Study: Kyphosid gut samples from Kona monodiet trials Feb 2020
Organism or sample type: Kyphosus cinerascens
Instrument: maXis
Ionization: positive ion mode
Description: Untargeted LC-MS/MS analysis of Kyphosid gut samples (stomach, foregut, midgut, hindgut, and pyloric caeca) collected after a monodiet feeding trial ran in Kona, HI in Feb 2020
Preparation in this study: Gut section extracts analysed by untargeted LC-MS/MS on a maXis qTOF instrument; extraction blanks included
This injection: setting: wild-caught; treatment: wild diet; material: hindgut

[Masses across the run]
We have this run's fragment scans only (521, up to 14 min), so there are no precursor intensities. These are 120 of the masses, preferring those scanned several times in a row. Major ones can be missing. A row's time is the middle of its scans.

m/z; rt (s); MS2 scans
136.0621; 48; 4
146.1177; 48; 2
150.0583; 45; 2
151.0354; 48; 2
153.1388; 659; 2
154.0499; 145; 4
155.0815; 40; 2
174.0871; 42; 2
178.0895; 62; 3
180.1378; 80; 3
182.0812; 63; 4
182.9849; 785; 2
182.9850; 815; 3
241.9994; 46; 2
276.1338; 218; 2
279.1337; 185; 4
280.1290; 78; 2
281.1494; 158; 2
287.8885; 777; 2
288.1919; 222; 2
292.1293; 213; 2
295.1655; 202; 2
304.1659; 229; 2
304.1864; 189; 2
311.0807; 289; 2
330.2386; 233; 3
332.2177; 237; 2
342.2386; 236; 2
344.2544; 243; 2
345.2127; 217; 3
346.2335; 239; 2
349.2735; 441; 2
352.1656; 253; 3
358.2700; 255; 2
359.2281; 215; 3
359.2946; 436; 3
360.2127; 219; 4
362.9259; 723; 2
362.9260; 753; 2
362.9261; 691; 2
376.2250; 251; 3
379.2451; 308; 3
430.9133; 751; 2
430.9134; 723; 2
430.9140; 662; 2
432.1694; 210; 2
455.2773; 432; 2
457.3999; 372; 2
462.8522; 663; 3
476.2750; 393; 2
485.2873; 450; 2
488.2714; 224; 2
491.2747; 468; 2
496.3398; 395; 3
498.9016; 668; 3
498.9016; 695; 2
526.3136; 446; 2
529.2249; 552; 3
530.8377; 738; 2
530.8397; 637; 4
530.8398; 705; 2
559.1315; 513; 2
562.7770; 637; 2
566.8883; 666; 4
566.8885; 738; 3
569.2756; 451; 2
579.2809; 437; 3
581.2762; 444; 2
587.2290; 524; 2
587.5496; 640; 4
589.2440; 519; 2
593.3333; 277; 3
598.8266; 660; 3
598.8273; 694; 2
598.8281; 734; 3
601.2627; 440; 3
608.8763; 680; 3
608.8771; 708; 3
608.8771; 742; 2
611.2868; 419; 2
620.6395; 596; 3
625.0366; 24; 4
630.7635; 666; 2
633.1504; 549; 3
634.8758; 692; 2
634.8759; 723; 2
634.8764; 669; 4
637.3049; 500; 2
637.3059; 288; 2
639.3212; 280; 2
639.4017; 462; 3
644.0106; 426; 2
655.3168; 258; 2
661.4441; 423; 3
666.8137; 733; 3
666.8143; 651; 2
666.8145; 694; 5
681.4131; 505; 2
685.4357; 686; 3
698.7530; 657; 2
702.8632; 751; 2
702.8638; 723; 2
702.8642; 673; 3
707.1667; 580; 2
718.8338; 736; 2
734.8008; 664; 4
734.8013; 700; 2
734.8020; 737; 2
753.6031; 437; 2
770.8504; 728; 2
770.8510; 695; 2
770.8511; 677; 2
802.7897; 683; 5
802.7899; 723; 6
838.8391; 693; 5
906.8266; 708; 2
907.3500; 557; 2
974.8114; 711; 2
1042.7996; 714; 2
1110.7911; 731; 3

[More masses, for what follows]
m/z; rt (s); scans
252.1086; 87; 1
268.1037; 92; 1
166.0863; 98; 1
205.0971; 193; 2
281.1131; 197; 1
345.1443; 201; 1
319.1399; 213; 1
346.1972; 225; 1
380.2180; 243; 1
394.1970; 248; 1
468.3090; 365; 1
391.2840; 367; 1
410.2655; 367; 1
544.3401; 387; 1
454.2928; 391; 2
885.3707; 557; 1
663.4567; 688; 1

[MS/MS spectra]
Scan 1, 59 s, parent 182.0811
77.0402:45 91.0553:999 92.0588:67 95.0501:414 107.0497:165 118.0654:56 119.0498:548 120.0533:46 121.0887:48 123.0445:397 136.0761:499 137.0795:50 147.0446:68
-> [M+H]+ of Tyrosine (C9H11NO3); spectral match. NC(Cc1ccc(O)cc1)C(=O)O.
Annotated peaks:
91.0553 C7H7+ benzyl/tropylium
95.0501 C6H7O+ (piece *c1ccc(O)cc1)
107.0497 C7H7O+ hydroxybenzyl
118.0654 C8H8N+
119.0498 C8H7O+
123.0445 C7H7O2+
136.0761 C8H10NO+ tyrosine immonium
147.0446 C9H7O2+

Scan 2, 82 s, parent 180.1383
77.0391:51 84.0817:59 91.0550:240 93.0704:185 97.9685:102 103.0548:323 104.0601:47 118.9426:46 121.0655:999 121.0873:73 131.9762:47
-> Likely Candicine, C[N+](C)(C)CCc1ccc(O)cc1 (C11H18NO, [M]+). Confidence 0.80. Class: Benzene and substituted derivatives.
Possible structures for C11H18NO [M]+ (probability):
Candicine, C[N+](C)(C)CCc1ccc(O)cc1 (0.80)
none of these (0.20)
Annotated peaks:
77.0391 C6H5+ phenyl
84.0817 C5H10N+
91.0550 C7H7+ benzyl/tropylium
93.0704 C7H9+
103.0548 C8H7+
121.0655 C8H9O+ (piece *CCc1ccc(O)cc1)

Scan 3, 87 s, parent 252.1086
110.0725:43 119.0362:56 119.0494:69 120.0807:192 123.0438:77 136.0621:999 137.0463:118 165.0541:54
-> [M+H]+ of C10H13N5O3; best candidate, uncertain: Deoxyadenosine, Nc1ncnc2c1ncn2C1CC(O)C(CO)O1. Confidence 0.57.
Possible structures for C10H13N5O3 [M+H]+ (probability):
Deoxyadenosine, Nc1ncnc2c1ncn2C1CC(O)C(CO)O1 (0.57)
5'-deoxyadenosine, CC1OC(n2cnc3c(N)ncnc32)C(O)C1O (0.04)
cordycepin, Nc1ncnc2c1ncn2C1OC(CO)CC1O (0.04)
none of these (0.35)
Annotated peaks:
119.0362 C5H3N4+
120.0807 C8H10N+
123.0438 C7H7O2+
136.0621 C5H6N5+
137.0463 C5H5N4O+

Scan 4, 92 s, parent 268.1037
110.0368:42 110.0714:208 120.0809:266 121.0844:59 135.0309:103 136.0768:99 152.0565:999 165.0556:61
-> [M+H]+ of C10H13N5O4; best candidate, uncertain: 2'-Deoxyguanosine, N=c1nc(O)c2ncn(C3CC(O)C(CO)O3)c2[nH]1. Confidence 0.56.
Possible structures for C10H13N5O4 [M+H]+ (probability):
2'-Deoxyguanosine, N=c1nc(O)c2ncn(C3CC(O)C(CO)O3)c2[nH]1 (0.56)
Nc1nc(=O)c2ncn(C3OC(CO)CC3O)c2[nH]1 (0.04)
none of these (0.40)
Annotated peaks:
110.0714 C5H8N3+
120.0809 C8H10N+
135.0309 C5H3N4O+
136.0768 C8H10NO+
152.0565 C5H6N5O+

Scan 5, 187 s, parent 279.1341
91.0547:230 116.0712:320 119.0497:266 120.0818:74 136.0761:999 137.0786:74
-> Level 3: C14H18N2O4 | [M+H]+ | tyrosyl-proline or isomer | NC(Cc1ccc(O)cc1)C(=O)N1CCCC1C(=O)O.
Annotated peaks:
91.0547 C7H7+
116.0712 C5H10NO2+
119.0497 C8H7O+
120.0818 C8H10N+
136.0761 C8H10NO+

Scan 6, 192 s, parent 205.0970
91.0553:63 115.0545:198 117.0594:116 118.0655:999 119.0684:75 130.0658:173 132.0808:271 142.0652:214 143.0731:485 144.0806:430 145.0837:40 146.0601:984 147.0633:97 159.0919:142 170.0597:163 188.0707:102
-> Tryptophan, C11H12N2O2, [M+H]+, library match (level 2). SMILES NC(Cc1c[nH]c2ccccc12)C(=O)O.
Annotated peaks:
91.0553 C7H7+
115.0545 C9H7+
118.0655 C8H8N+ (piece *c1c[nH]c2ccccc12)
130.0658 C9H8N+ indolylmethyl (quinolinium)
132.0808 C9H10N+ (piece *Cc1c[nH]c2ccccc12)
142.0652 C10H8N+
143.0731 C10H9N+•
144.0806 C10H10N+
146.0601 C9H8NO+
159.0919 C10H11N2+ tryptophan immonium
170.0597 C11H8NO+
188.0707 C11H10NO2+

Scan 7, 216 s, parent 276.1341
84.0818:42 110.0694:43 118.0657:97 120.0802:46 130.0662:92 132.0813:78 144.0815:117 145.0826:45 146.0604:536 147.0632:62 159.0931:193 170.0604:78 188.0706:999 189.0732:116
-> [M+H]+ of C14H17N3O3; probably Alanyl-tryptophan, CC(N)C(=O)NC(Cc1c[nH]c2ccccc12)C(=O)O or a near isomer. Confidence 0.71.
Annotated peaks:
84.0818 C5H10N+
118.0657 C8H8N+
120.0802 C8H10N+
130.0662 C9H8N+
132.0813 C9H10N+
144.0815 C10H10N+
146.0604 C9H8NO+
170.0604 C11H8NO+
188.0706 C11H10NO2+

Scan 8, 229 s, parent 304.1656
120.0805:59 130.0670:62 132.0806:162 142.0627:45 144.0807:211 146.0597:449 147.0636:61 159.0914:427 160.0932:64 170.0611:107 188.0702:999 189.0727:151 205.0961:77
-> Tentatively Val-trp, CC(C)C(N)C(=O)NC(Cc1c[nH]c2ccccc12)C(=O)O or a related isomer (C16H21N3O3, [M+H]+). Confidence 0.62.
Annotated peaks:
120.0805 C8H10N+
132.0806 C9H10N+
144.0807 C10H10N+
146.0597 C9H8NO+
159.0914 C10H11N2+
170.0611 C11H8NO+
188.0702 C11H10NO2+

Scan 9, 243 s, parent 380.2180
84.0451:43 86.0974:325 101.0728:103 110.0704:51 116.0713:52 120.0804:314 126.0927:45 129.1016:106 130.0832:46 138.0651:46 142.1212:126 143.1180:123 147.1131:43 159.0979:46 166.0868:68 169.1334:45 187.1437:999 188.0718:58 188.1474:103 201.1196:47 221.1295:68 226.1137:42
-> Tentatively Thr-Ile-Phe, CCC(C)C(NC(=O)C(N)C(C)O)C(=O)NC(Cc1ccccc1)C(=O)O or a related isomer (C19H29N3O5, [M+H]+). Confidence 0.52. Class: Polypeptides.
Possible structures for C19H29N3O5 [M+H]+ (probability):
Thr-Ile-Phe, CCC(C)C(NC(=O)C(N)C(C)O)C(=O)NC(Cc1ccccc1)C(=O)O (0.44)
Thr-Leu-Phe, CC(C)CC(NC(=O)C(N)C(C)O)C(=O)NC(Cc1ccccc1)C(=O)O (0.07)
none of these (0.49)
Annotated peaks:
84.0451 C4H6NO+
86.0974 C5H12N+
116.0713 C5H10NO2+
120.0804 C8H10N+
129.1016 C6H13N2O+
143.1180 C7H15N2O+
147.1131 C6H15N2O2+
166.0868 C9H12NO2+
169.1334 C9H17N2O+
187.1437 C9H19N2O2+
188.0718 C11H10NO2+
221.1295 C12H17N2O2+

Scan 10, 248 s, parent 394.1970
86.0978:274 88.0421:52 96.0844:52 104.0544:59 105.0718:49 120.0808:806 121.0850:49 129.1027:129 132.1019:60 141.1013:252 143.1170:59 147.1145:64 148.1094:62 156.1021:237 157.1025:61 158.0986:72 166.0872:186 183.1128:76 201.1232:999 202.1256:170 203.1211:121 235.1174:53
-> Tentatively Leu-Asp-Phe, CC(C)CC(N)C(=O)NC(CC(=O)O)C(=O)NC(Cc1ccccc1)C(=O)O or a related isomer (C19H27N3O6, [M+H]+). Confidence 0.51.
Annotated peaks:
120.0808 C8H10N+
129.1027 C6H13N2O+
132.1019 C6H14NO2+
156.1021 C8H14NO2+
166.0872 C9H12NO2+
183.1128 C9H15N2O2+
201.1232 C9H17N2O3+
235.1174 C10H19O6+

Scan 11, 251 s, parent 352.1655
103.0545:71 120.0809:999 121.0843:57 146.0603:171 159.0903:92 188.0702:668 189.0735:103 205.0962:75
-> Level 2: H-phe-trp-oh | C20H21N3O3 | [M+H]+ | NC(Cc1ccccc1)C(=O)NC(Cc1c[nH]c2ccccc12)C(=O)O.
Annotated peaks:
103.0545 C8H7+
120.0809 C8H10N+ phenylalanine immonium
146.0603 C9H8NO+
188.0702 C11H10NO2+ (piece *C(Cc1c[nH]c2ccccc12)C(=O)O)

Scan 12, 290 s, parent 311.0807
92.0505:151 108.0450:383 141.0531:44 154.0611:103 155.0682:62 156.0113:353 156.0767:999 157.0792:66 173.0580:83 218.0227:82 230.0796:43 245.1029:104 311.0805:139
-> Likely Sulfadimethoxine, COc1cc(NS(=O)(=O)c2ccc(N)cc2)nc(OC)n1 (C12H14N4O4S, [M+H]+). Confidence 0.79. Class: Benzene and substituted derivatives.
Possible structures for C12H14N4O4S [M+H]+ (probability):
Sulfadimethoxine, COc1cc(NS(=O)(=O)c2ccc(N)cc2)nc(OC)n1 (0.79)
sulphamoprine, COc1cc(OC)nc(NS(=O)(=O)c2ccc(N)cc2)n1 (0.09)
Sulfadoxine, COc1ncnc(NS(=O)(=O)c2ccc(N)cc2)c1OC (0.05)
none of these (0.07)
Annotated peaks:
92.0505 C6H6N+ (piece *c1ccc(N)cc1)
108.0450 C6H6NO+
154.0611 C6H8N3O2+ (piece *Nc1cc(OC)nc(OC)n1)
156.0113 C6H6NO2S+ (piece *S(=O)(=O)c1ccc(N)cc1)
156.0767 C6H10N3O2+ (piece *Nc1cc(OC)nc(OC)n1)
218.0227 C6H8N3O4S+ (piece *S(=O)(=O)Nc1cc(OC)nc(OC)n1)
245.1029 C12H13N4O2+
311.0805 C12H15N4O4S+ precursor

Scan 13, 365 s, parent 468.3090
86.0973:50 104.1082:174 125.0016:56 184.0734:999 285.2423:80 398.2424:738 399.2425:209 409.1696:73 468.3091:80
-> Lipid: LPC 14:0 (C22H46NO7P, [M+H]+). The spectrum gives chain length, not branching or attachment site.
Annotated peaks:
86.0973 C5H12N+
184.0734 C5H15NO4P+
285.2423 C17H33O3+
468.3091 C22H47NO7P+ precursor

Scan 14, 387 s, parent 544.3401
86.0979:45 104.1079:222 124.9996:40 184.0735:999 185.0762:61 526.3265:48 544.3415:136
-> Fragments are those of a lysophosphatidylcholine. Mass fits LPC 20:4, C28H50NO7P, as [M+H]+. The chain is known only by its carbons and double bonds.
Annotated peaks:
104.1079 C5H14NO+
124.9996 C2H6O4P+
184.0735 C5H15NO4P+
544.3415 C28H51NO7P+ precursor

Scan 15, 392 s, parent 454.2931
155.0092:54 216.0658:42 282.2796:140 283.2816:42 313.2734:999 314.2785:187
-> LPE 16:0, C21H44NO7P, [M+H]+; lysophosphatidylethanolamine by its class-specific fragments.
Annotated peaks:
282.2796 C18H36NO+
313.2734 C19H37O3+

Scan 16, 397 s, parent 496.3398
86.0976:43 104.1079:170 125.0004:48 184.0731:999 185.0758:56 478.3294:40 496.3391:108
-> Level 3: LPC 16:0 | C24H50NO7P | [M+H]+.
Annotated peaks:
104.1079 C5H14NO+
125.0004 C2H6O4P+
184.0731 C5H15NO4P+
478.3294 C24H49NO6P+
496.3391 C24H51NO7P+ precursor

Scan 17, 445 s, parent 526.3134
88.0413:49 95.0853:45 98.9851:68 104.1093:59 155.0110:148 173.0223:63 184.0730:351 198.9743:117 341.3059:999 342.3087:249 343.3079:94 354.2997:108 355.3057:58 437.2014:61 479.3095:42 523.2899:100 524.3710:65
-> A weak lead: LPS 18:0, C24H48NO9P, [M+H]+. Confidence 0.56.
Annotated peaks:
95.0853 C7H11+
98.9851 H4O4P+
155.0110 C3H8O5P+
173.0223 C3H10O6P+
184.0730 C5H15NO4P+
341.3059 C21H41O3+

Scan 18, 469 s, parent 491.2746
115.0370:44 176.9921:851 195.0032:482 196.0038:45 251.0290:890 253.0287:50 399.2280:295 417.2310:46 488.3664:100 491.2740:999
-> Likely the lipid LPG O-16:1 (C22H45O8P, [M+Na]+). Confidence 0.70.
Annotated peaks:
115.0370 C3H8NaO3+
176.9921 C3H7NaO5P+
195.0032 C3H9NaO6P+
251.0290 C6H13NaO7P+
399.2280 C19H37NaO5P+
491.2740 C22H45NaO8P+ precursor

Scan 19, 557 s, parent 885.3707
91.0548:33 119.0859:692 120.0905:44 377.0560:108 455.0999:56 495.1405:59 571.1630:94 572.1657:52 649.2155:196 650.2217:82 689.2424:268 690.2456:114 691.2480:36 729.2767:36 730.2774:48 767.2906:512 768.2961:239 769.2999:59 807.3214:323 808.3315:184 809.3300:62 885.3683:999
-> [M+H]+ of C53H58O8P2; best candidate, uncertain: CC(C)(c1ccccc1)c1ccc(OP2(=O)OCC3(CO2)COP(=O)(Oc2ccc(C(C)(C)c4ccccc4)cc2C(C)(C)c2ccccc2)OC3)c(C(C)(C)c2ccccc2)c1. Confidence 0.55.
Possible structures for C53H58O8P2 [M+H]+ (probability):
CC(C)(c1ccccc1)c1ccc(OP2(=O)OCC3(CO2)COP(=O)(Oc2ccc(C(C)(C)c4ccccc4)cc2C(C)(C)c2ccccc2)OC3)c(C(C)(C)c2ccccc2)c1 (0.55)
none of these (0.45)
Annotated peaks:
91.0548 C7H7+
119.0859 C9H11+
377.0560 C14H19O8P2+
495.1405 C37H19O2+
649.2155 C42H34O5P+
689.2424 C38H43O8P2+
729.2767 C41H47O8P2+
767.2906 C44H49O8P2+
807.3214 C47H53O8P2+
808.3315 C47H54O8P2+•
885.3683 C53H59O8P2+ precursor

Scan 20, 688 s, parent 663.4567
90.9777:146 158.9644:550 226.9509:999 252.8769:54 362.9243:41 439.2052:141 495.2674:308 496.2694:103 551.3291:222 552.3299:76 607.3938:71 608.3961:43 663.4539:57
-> [M+H]+ of C42H63O4P; best candidate, uncertain: Tris(2,4-di-tert-butylphenyl)phosphate, CC(C)(C)c1ccc(OP(=O)(Oc2ccc(C(C)(C)C)cc2C(C)(C)C)Oc2ccc(C(C)(C)C)cc2C(C)(C)C)c(C(C)(C)C)c1. Much of the strong signal is not assigned to this ion.

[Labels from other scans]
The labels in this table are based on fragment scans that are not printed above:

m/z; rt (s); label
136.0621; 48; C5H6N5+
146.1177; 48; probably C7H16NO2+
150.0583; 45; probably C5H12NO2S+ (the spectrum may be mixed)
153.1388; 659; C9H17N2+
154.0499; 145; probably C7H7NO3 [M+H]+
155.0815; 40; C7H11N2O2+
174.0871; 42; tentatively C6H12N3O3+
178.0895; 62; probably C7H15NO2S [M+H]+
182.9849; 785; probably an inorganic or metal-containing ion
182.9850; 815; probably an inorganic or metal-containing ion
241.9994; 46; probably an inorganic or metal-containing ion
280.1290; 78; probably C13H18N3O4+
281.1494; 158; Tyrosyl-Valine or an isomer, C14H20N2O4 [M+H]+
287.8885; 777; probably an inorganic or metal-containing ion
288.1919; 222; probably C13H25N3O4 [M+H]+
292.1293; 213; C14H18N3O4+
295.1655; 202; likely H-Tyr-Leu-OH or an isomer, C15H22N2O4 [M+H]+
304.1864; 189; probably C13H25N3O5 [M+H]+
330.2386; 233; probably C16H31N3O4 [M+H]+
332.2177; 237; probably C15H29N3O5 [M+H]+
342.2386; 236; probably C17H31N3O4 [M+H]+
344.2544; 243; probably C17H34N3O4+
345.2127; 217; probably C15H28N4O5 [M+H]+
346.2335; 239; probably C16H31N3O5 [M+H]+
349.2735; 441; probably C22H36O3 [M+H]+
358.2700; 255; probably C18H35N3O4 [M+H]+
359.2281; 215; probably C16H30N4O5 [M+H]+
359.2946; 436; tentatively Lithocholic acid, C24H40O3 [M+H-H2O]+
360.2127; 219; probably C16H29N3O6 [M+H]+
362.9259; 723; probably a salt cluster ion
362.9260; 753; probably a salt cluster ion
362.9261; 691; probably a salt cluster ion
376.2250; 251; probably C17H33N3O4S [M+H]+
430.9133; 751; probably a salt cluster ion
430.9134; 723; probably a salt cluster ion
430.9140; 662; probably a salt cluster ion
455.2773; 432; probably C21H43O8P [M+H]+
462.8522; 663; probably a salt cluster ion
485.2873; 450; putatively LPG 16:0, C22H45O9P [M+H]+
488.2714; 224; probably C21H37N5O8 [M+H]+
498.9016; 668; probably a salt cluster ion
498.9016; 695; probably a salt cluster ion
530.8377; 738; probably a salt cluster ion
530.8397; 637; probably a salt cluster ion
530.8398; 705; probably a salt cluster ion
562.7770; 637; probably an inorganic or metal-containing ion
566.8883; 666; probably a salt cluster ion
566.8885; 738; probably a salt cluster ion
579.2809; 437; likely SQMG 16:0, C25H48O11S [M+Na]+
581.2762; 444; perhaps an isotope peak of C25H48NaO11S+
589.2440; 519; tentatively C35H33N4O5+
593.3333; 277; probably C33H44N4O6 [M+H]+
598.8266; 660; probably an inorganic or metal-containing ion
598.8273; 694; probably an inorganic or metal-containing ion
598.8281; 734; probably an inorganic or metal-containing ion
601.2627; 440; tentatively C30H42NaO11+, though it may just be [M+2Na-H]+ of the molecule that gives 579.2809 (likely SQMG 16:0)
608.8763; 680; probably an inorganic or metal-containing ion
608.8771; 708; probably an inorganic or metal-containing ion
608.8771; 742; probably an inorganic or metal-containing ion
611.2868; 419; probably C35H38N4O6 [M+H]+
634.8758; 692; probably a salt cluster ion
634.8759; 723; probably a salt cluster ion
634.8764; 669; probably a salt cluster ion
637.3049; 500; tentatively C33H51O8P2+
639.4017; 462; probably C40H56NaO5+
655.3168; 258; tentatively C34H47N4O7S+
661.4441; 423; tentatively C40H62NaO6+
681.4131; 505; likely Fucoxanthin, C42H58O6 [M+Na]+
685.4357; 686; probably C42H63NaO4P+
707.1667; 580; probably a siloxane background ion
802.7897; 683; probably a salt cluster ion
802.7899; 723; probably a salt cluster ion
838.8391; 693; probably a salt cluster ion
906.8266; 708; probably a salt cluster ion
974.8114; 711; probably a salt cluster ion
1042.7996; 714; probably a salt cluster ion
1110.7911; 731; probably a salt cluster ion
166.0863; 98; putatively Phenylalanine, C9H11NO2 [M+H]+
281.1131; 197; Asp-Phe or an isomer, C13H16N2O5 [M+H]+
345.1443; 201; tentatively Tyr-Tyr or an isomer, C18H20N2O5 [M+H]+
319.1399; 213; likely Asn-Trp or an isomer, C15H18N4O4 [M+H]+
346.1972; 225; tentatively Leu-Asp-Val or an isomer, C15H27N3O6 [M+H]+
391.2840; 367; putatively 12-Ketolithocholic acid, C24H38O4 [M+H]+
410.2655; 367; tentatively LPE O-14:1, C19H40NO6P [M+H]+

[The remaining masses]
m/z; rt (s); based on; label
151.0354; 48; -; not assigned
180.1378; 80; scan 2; likely Candicine, C11H18NO [M]+
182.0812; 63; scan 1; putatively Tyrosine, C9H11NO3 [M+H]+
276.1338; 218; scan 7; likely Alanyl-tryptophan or an isomer, C14H17N3O3 [M+H]+
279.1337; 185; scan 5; tentatively tyrosyl-proline or an isomer, C14H18N2O4 [M+H]+
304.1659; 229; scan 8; tentatively Val-trp or an isomer, C16H21N3O3 [M+H]+
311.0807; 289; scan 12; likely Sulfadimethoxine, C12H14N4O4S [M+H]+, often an added standard
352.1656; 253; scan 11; putatively H-phe-trp-oh, C20H21N3O3 [M+H]+
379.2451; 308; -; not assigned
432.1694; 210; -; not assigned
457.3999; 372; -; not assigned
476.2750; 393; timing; probably [M+Na]+ of the molecule that gives 454.2928 (LPE 16:0)
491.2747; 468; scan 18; likely LPG O-16:1, C22H45O8P [M+Na]+
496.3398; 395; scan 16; LPC 16:0, C24H50NO7P [M+H]+
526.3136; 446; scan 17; tentatively LPS 18:0, C24H48NO9P [M+H]+
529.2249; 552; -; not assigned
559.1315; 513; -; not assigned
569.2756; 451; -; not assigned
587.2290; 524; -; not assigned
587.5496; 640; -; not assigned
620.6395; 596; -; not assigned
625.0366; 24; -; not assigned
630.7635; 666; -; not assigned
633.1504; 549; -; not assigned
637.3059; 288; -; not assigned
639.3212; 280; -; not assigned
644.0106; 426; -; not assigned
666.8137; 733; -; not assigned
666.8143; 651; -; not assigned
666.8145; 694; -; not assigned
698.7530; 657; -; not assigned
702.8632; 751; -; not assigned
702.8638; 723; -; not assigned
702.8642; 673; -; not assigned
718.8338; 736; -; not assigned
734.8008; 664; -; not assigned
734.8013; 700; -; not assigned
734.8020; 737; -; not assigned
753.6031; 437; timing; probably [2M+H]+ of the molecule that gives 359.2946 (tentatively Lithocholic acid)
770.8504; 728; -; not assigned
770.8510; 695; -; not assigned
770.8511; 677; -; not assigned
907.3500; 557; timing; probably [M+Na]+ of the molecule that gives 885.3707 (C53H58O8P2), usually a lab contaminant
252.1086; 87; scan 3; tentatively Deoxyadenosine, C10H13N5O3 [M+H]+
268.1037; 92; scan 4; tentatively 2'-Deoxyguanosine, C10H13N5O4 [M+H]+
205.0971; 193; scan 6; putatively Tryptophan, C11H12N2O2 [M+H]+
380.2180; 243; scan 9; tentatively Thr-Ile-Phe or an isomer, C19H29N3O5 [M+H]+
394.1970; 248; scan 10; tentatively Leu-Asp-Phe or an isomer, C19H27N3O6 [M+H]+
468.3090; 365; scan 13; LPC 14:0, C22H46NO7P [M+H]+
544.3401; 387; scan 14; LPC 20:4, C28H50NO7P [M+H]+
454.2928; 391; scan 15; LPE 16:0, C21H44NO7P [M+H]+
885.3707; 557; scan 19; tentatively CC(C)(c1ccccc1)c1ccc(OP2(=O)OCC3(CO2)COP(=O)(Oc2ccc(C(C)(C)c4ccccc4)cc2C(C)(C)c2ccccc2)OC3)c(C(C)(C)c2ccccc2)c1, C53H58O8P2 [M+H]+, usually a lab contaminant
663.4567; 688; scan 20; tentatively Tris(2,4-di-tert-butylphenyl)phosphate, C42H63O4P [M+H]+ (the spectrum may be mixed), usually a lab contaminant

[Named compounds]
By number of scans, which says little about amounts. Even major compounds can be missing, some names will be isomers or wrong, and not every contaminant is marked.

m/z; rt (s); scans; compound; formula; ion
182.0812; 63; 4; putatively Tyrosine; C9H11NO3; [M+H]+
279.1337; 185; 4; tentatively tyrosyl-proline or an isomer; C14H18N2O4; [M+H]+
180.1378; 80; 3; likely Candicine; C11H18NO; [M]+
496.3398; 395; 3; LPC 16:0; C24H50NO7P; [M+H]+
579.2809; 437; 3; likely SQMG 16:0; C25H48O11S; [M+Na]+
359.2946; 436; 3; tentatively Lithocholic acid; C24H40O3; [M+H-H2O]+
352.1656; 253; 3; putatively H-phe-trp-oh; C20H21N3O3; [M+H]+
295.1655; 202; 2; likely H-Tyr-Leu-OH or an isomer; C15H22N2O4; [M+H]+
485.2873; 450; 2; putatively LPG 16:0; C22H45O9P; [M+H]+
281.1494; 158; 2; Tyrosyl-Valine or an isomer; C14H20N2O4; [M+H]+
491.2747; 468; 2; likely LPG O-16:1; C22H45O8P; [M+Na]+
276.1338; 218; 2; likely Alanyl-tryptophan or an isomer; C14H17N3O3; [M+H]+
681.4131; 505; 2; likely Fucoxanthin; C42H58O6; [M+Na]+
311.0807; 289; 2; likely Sulfadimethoxine, often an added standard; C12H14N4O4S; [M+H]+
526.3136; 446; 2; tentatively LPS 18:0; C24H48NO9P; [M+H]+
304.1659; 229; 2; tentatively Val-trp or an isomer; C16H21N3O3; [M+H]+
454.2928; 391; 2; LPE 16:0; C21H44NO7P; [M+H]+
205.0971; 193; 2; putatively Tryptophan; C11H12N2O2; [M+H]+
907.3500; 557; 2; tentatively CC(C)(c1ccccc1)c1ccc(OP2(=O)OCC3(CO2)COP(=O)(Oc2ccc(C(C)(C)c4ccccc4)cc2C(C)(C)c2ccccc2)OC3)c(C(C)(C)c2ccccc2)c1, usually a lab contaminant; C53H58O8P2; probably [M+Na]+
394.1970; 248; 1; tentatively Leu-Asp-Phe or an isomer; C19H27N3O6; [M+H]+
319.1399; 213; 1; likely Asn-Trp or an isomer; C15H18N4O4; [M+H]+
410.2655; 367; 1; tentatively LPE O-14:1; C19H40NO6P; [M+H]+
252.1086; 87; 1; tentatively Deoxyadenosine; C10H13N5O3; [M+H]+
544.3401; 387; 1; LPC 20:4; C28H50NO7P; [M+H]+
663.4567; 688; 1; tentatively Tris(2,4-di-tert-butylphenyl)phosphate (the spectrum may be mixed), usually a lab contaminant; C42H63O4P; [M+H]+
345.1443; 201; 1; tentatively Tyr-Tyr or an isomer; C18H20N2O5; [M+H]+
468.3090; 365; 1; LPC 14:0; C22H46NO7P; [M+H]+
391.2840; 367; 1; putatively 12-Ketolithocholic acid; C24H38O4; [M+H]+
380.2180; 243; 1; tentatively Thr-Ile-Phe or an isomer; C19H29N3O5; [M+H]+
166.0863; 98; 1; putatively Phenylalanine; C9H11NO2; [M+H]+
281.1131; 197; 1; Asp-Phe or an isomer; C13H16N2O5; [M+H]+
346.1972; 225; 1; tentatively Leu-Asp-Val or an isomer; C15H27N3O6; [M+H]+
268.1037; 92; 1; tentatively 2'-Deoxyguanosine; C10H13N5O4; [M+H]+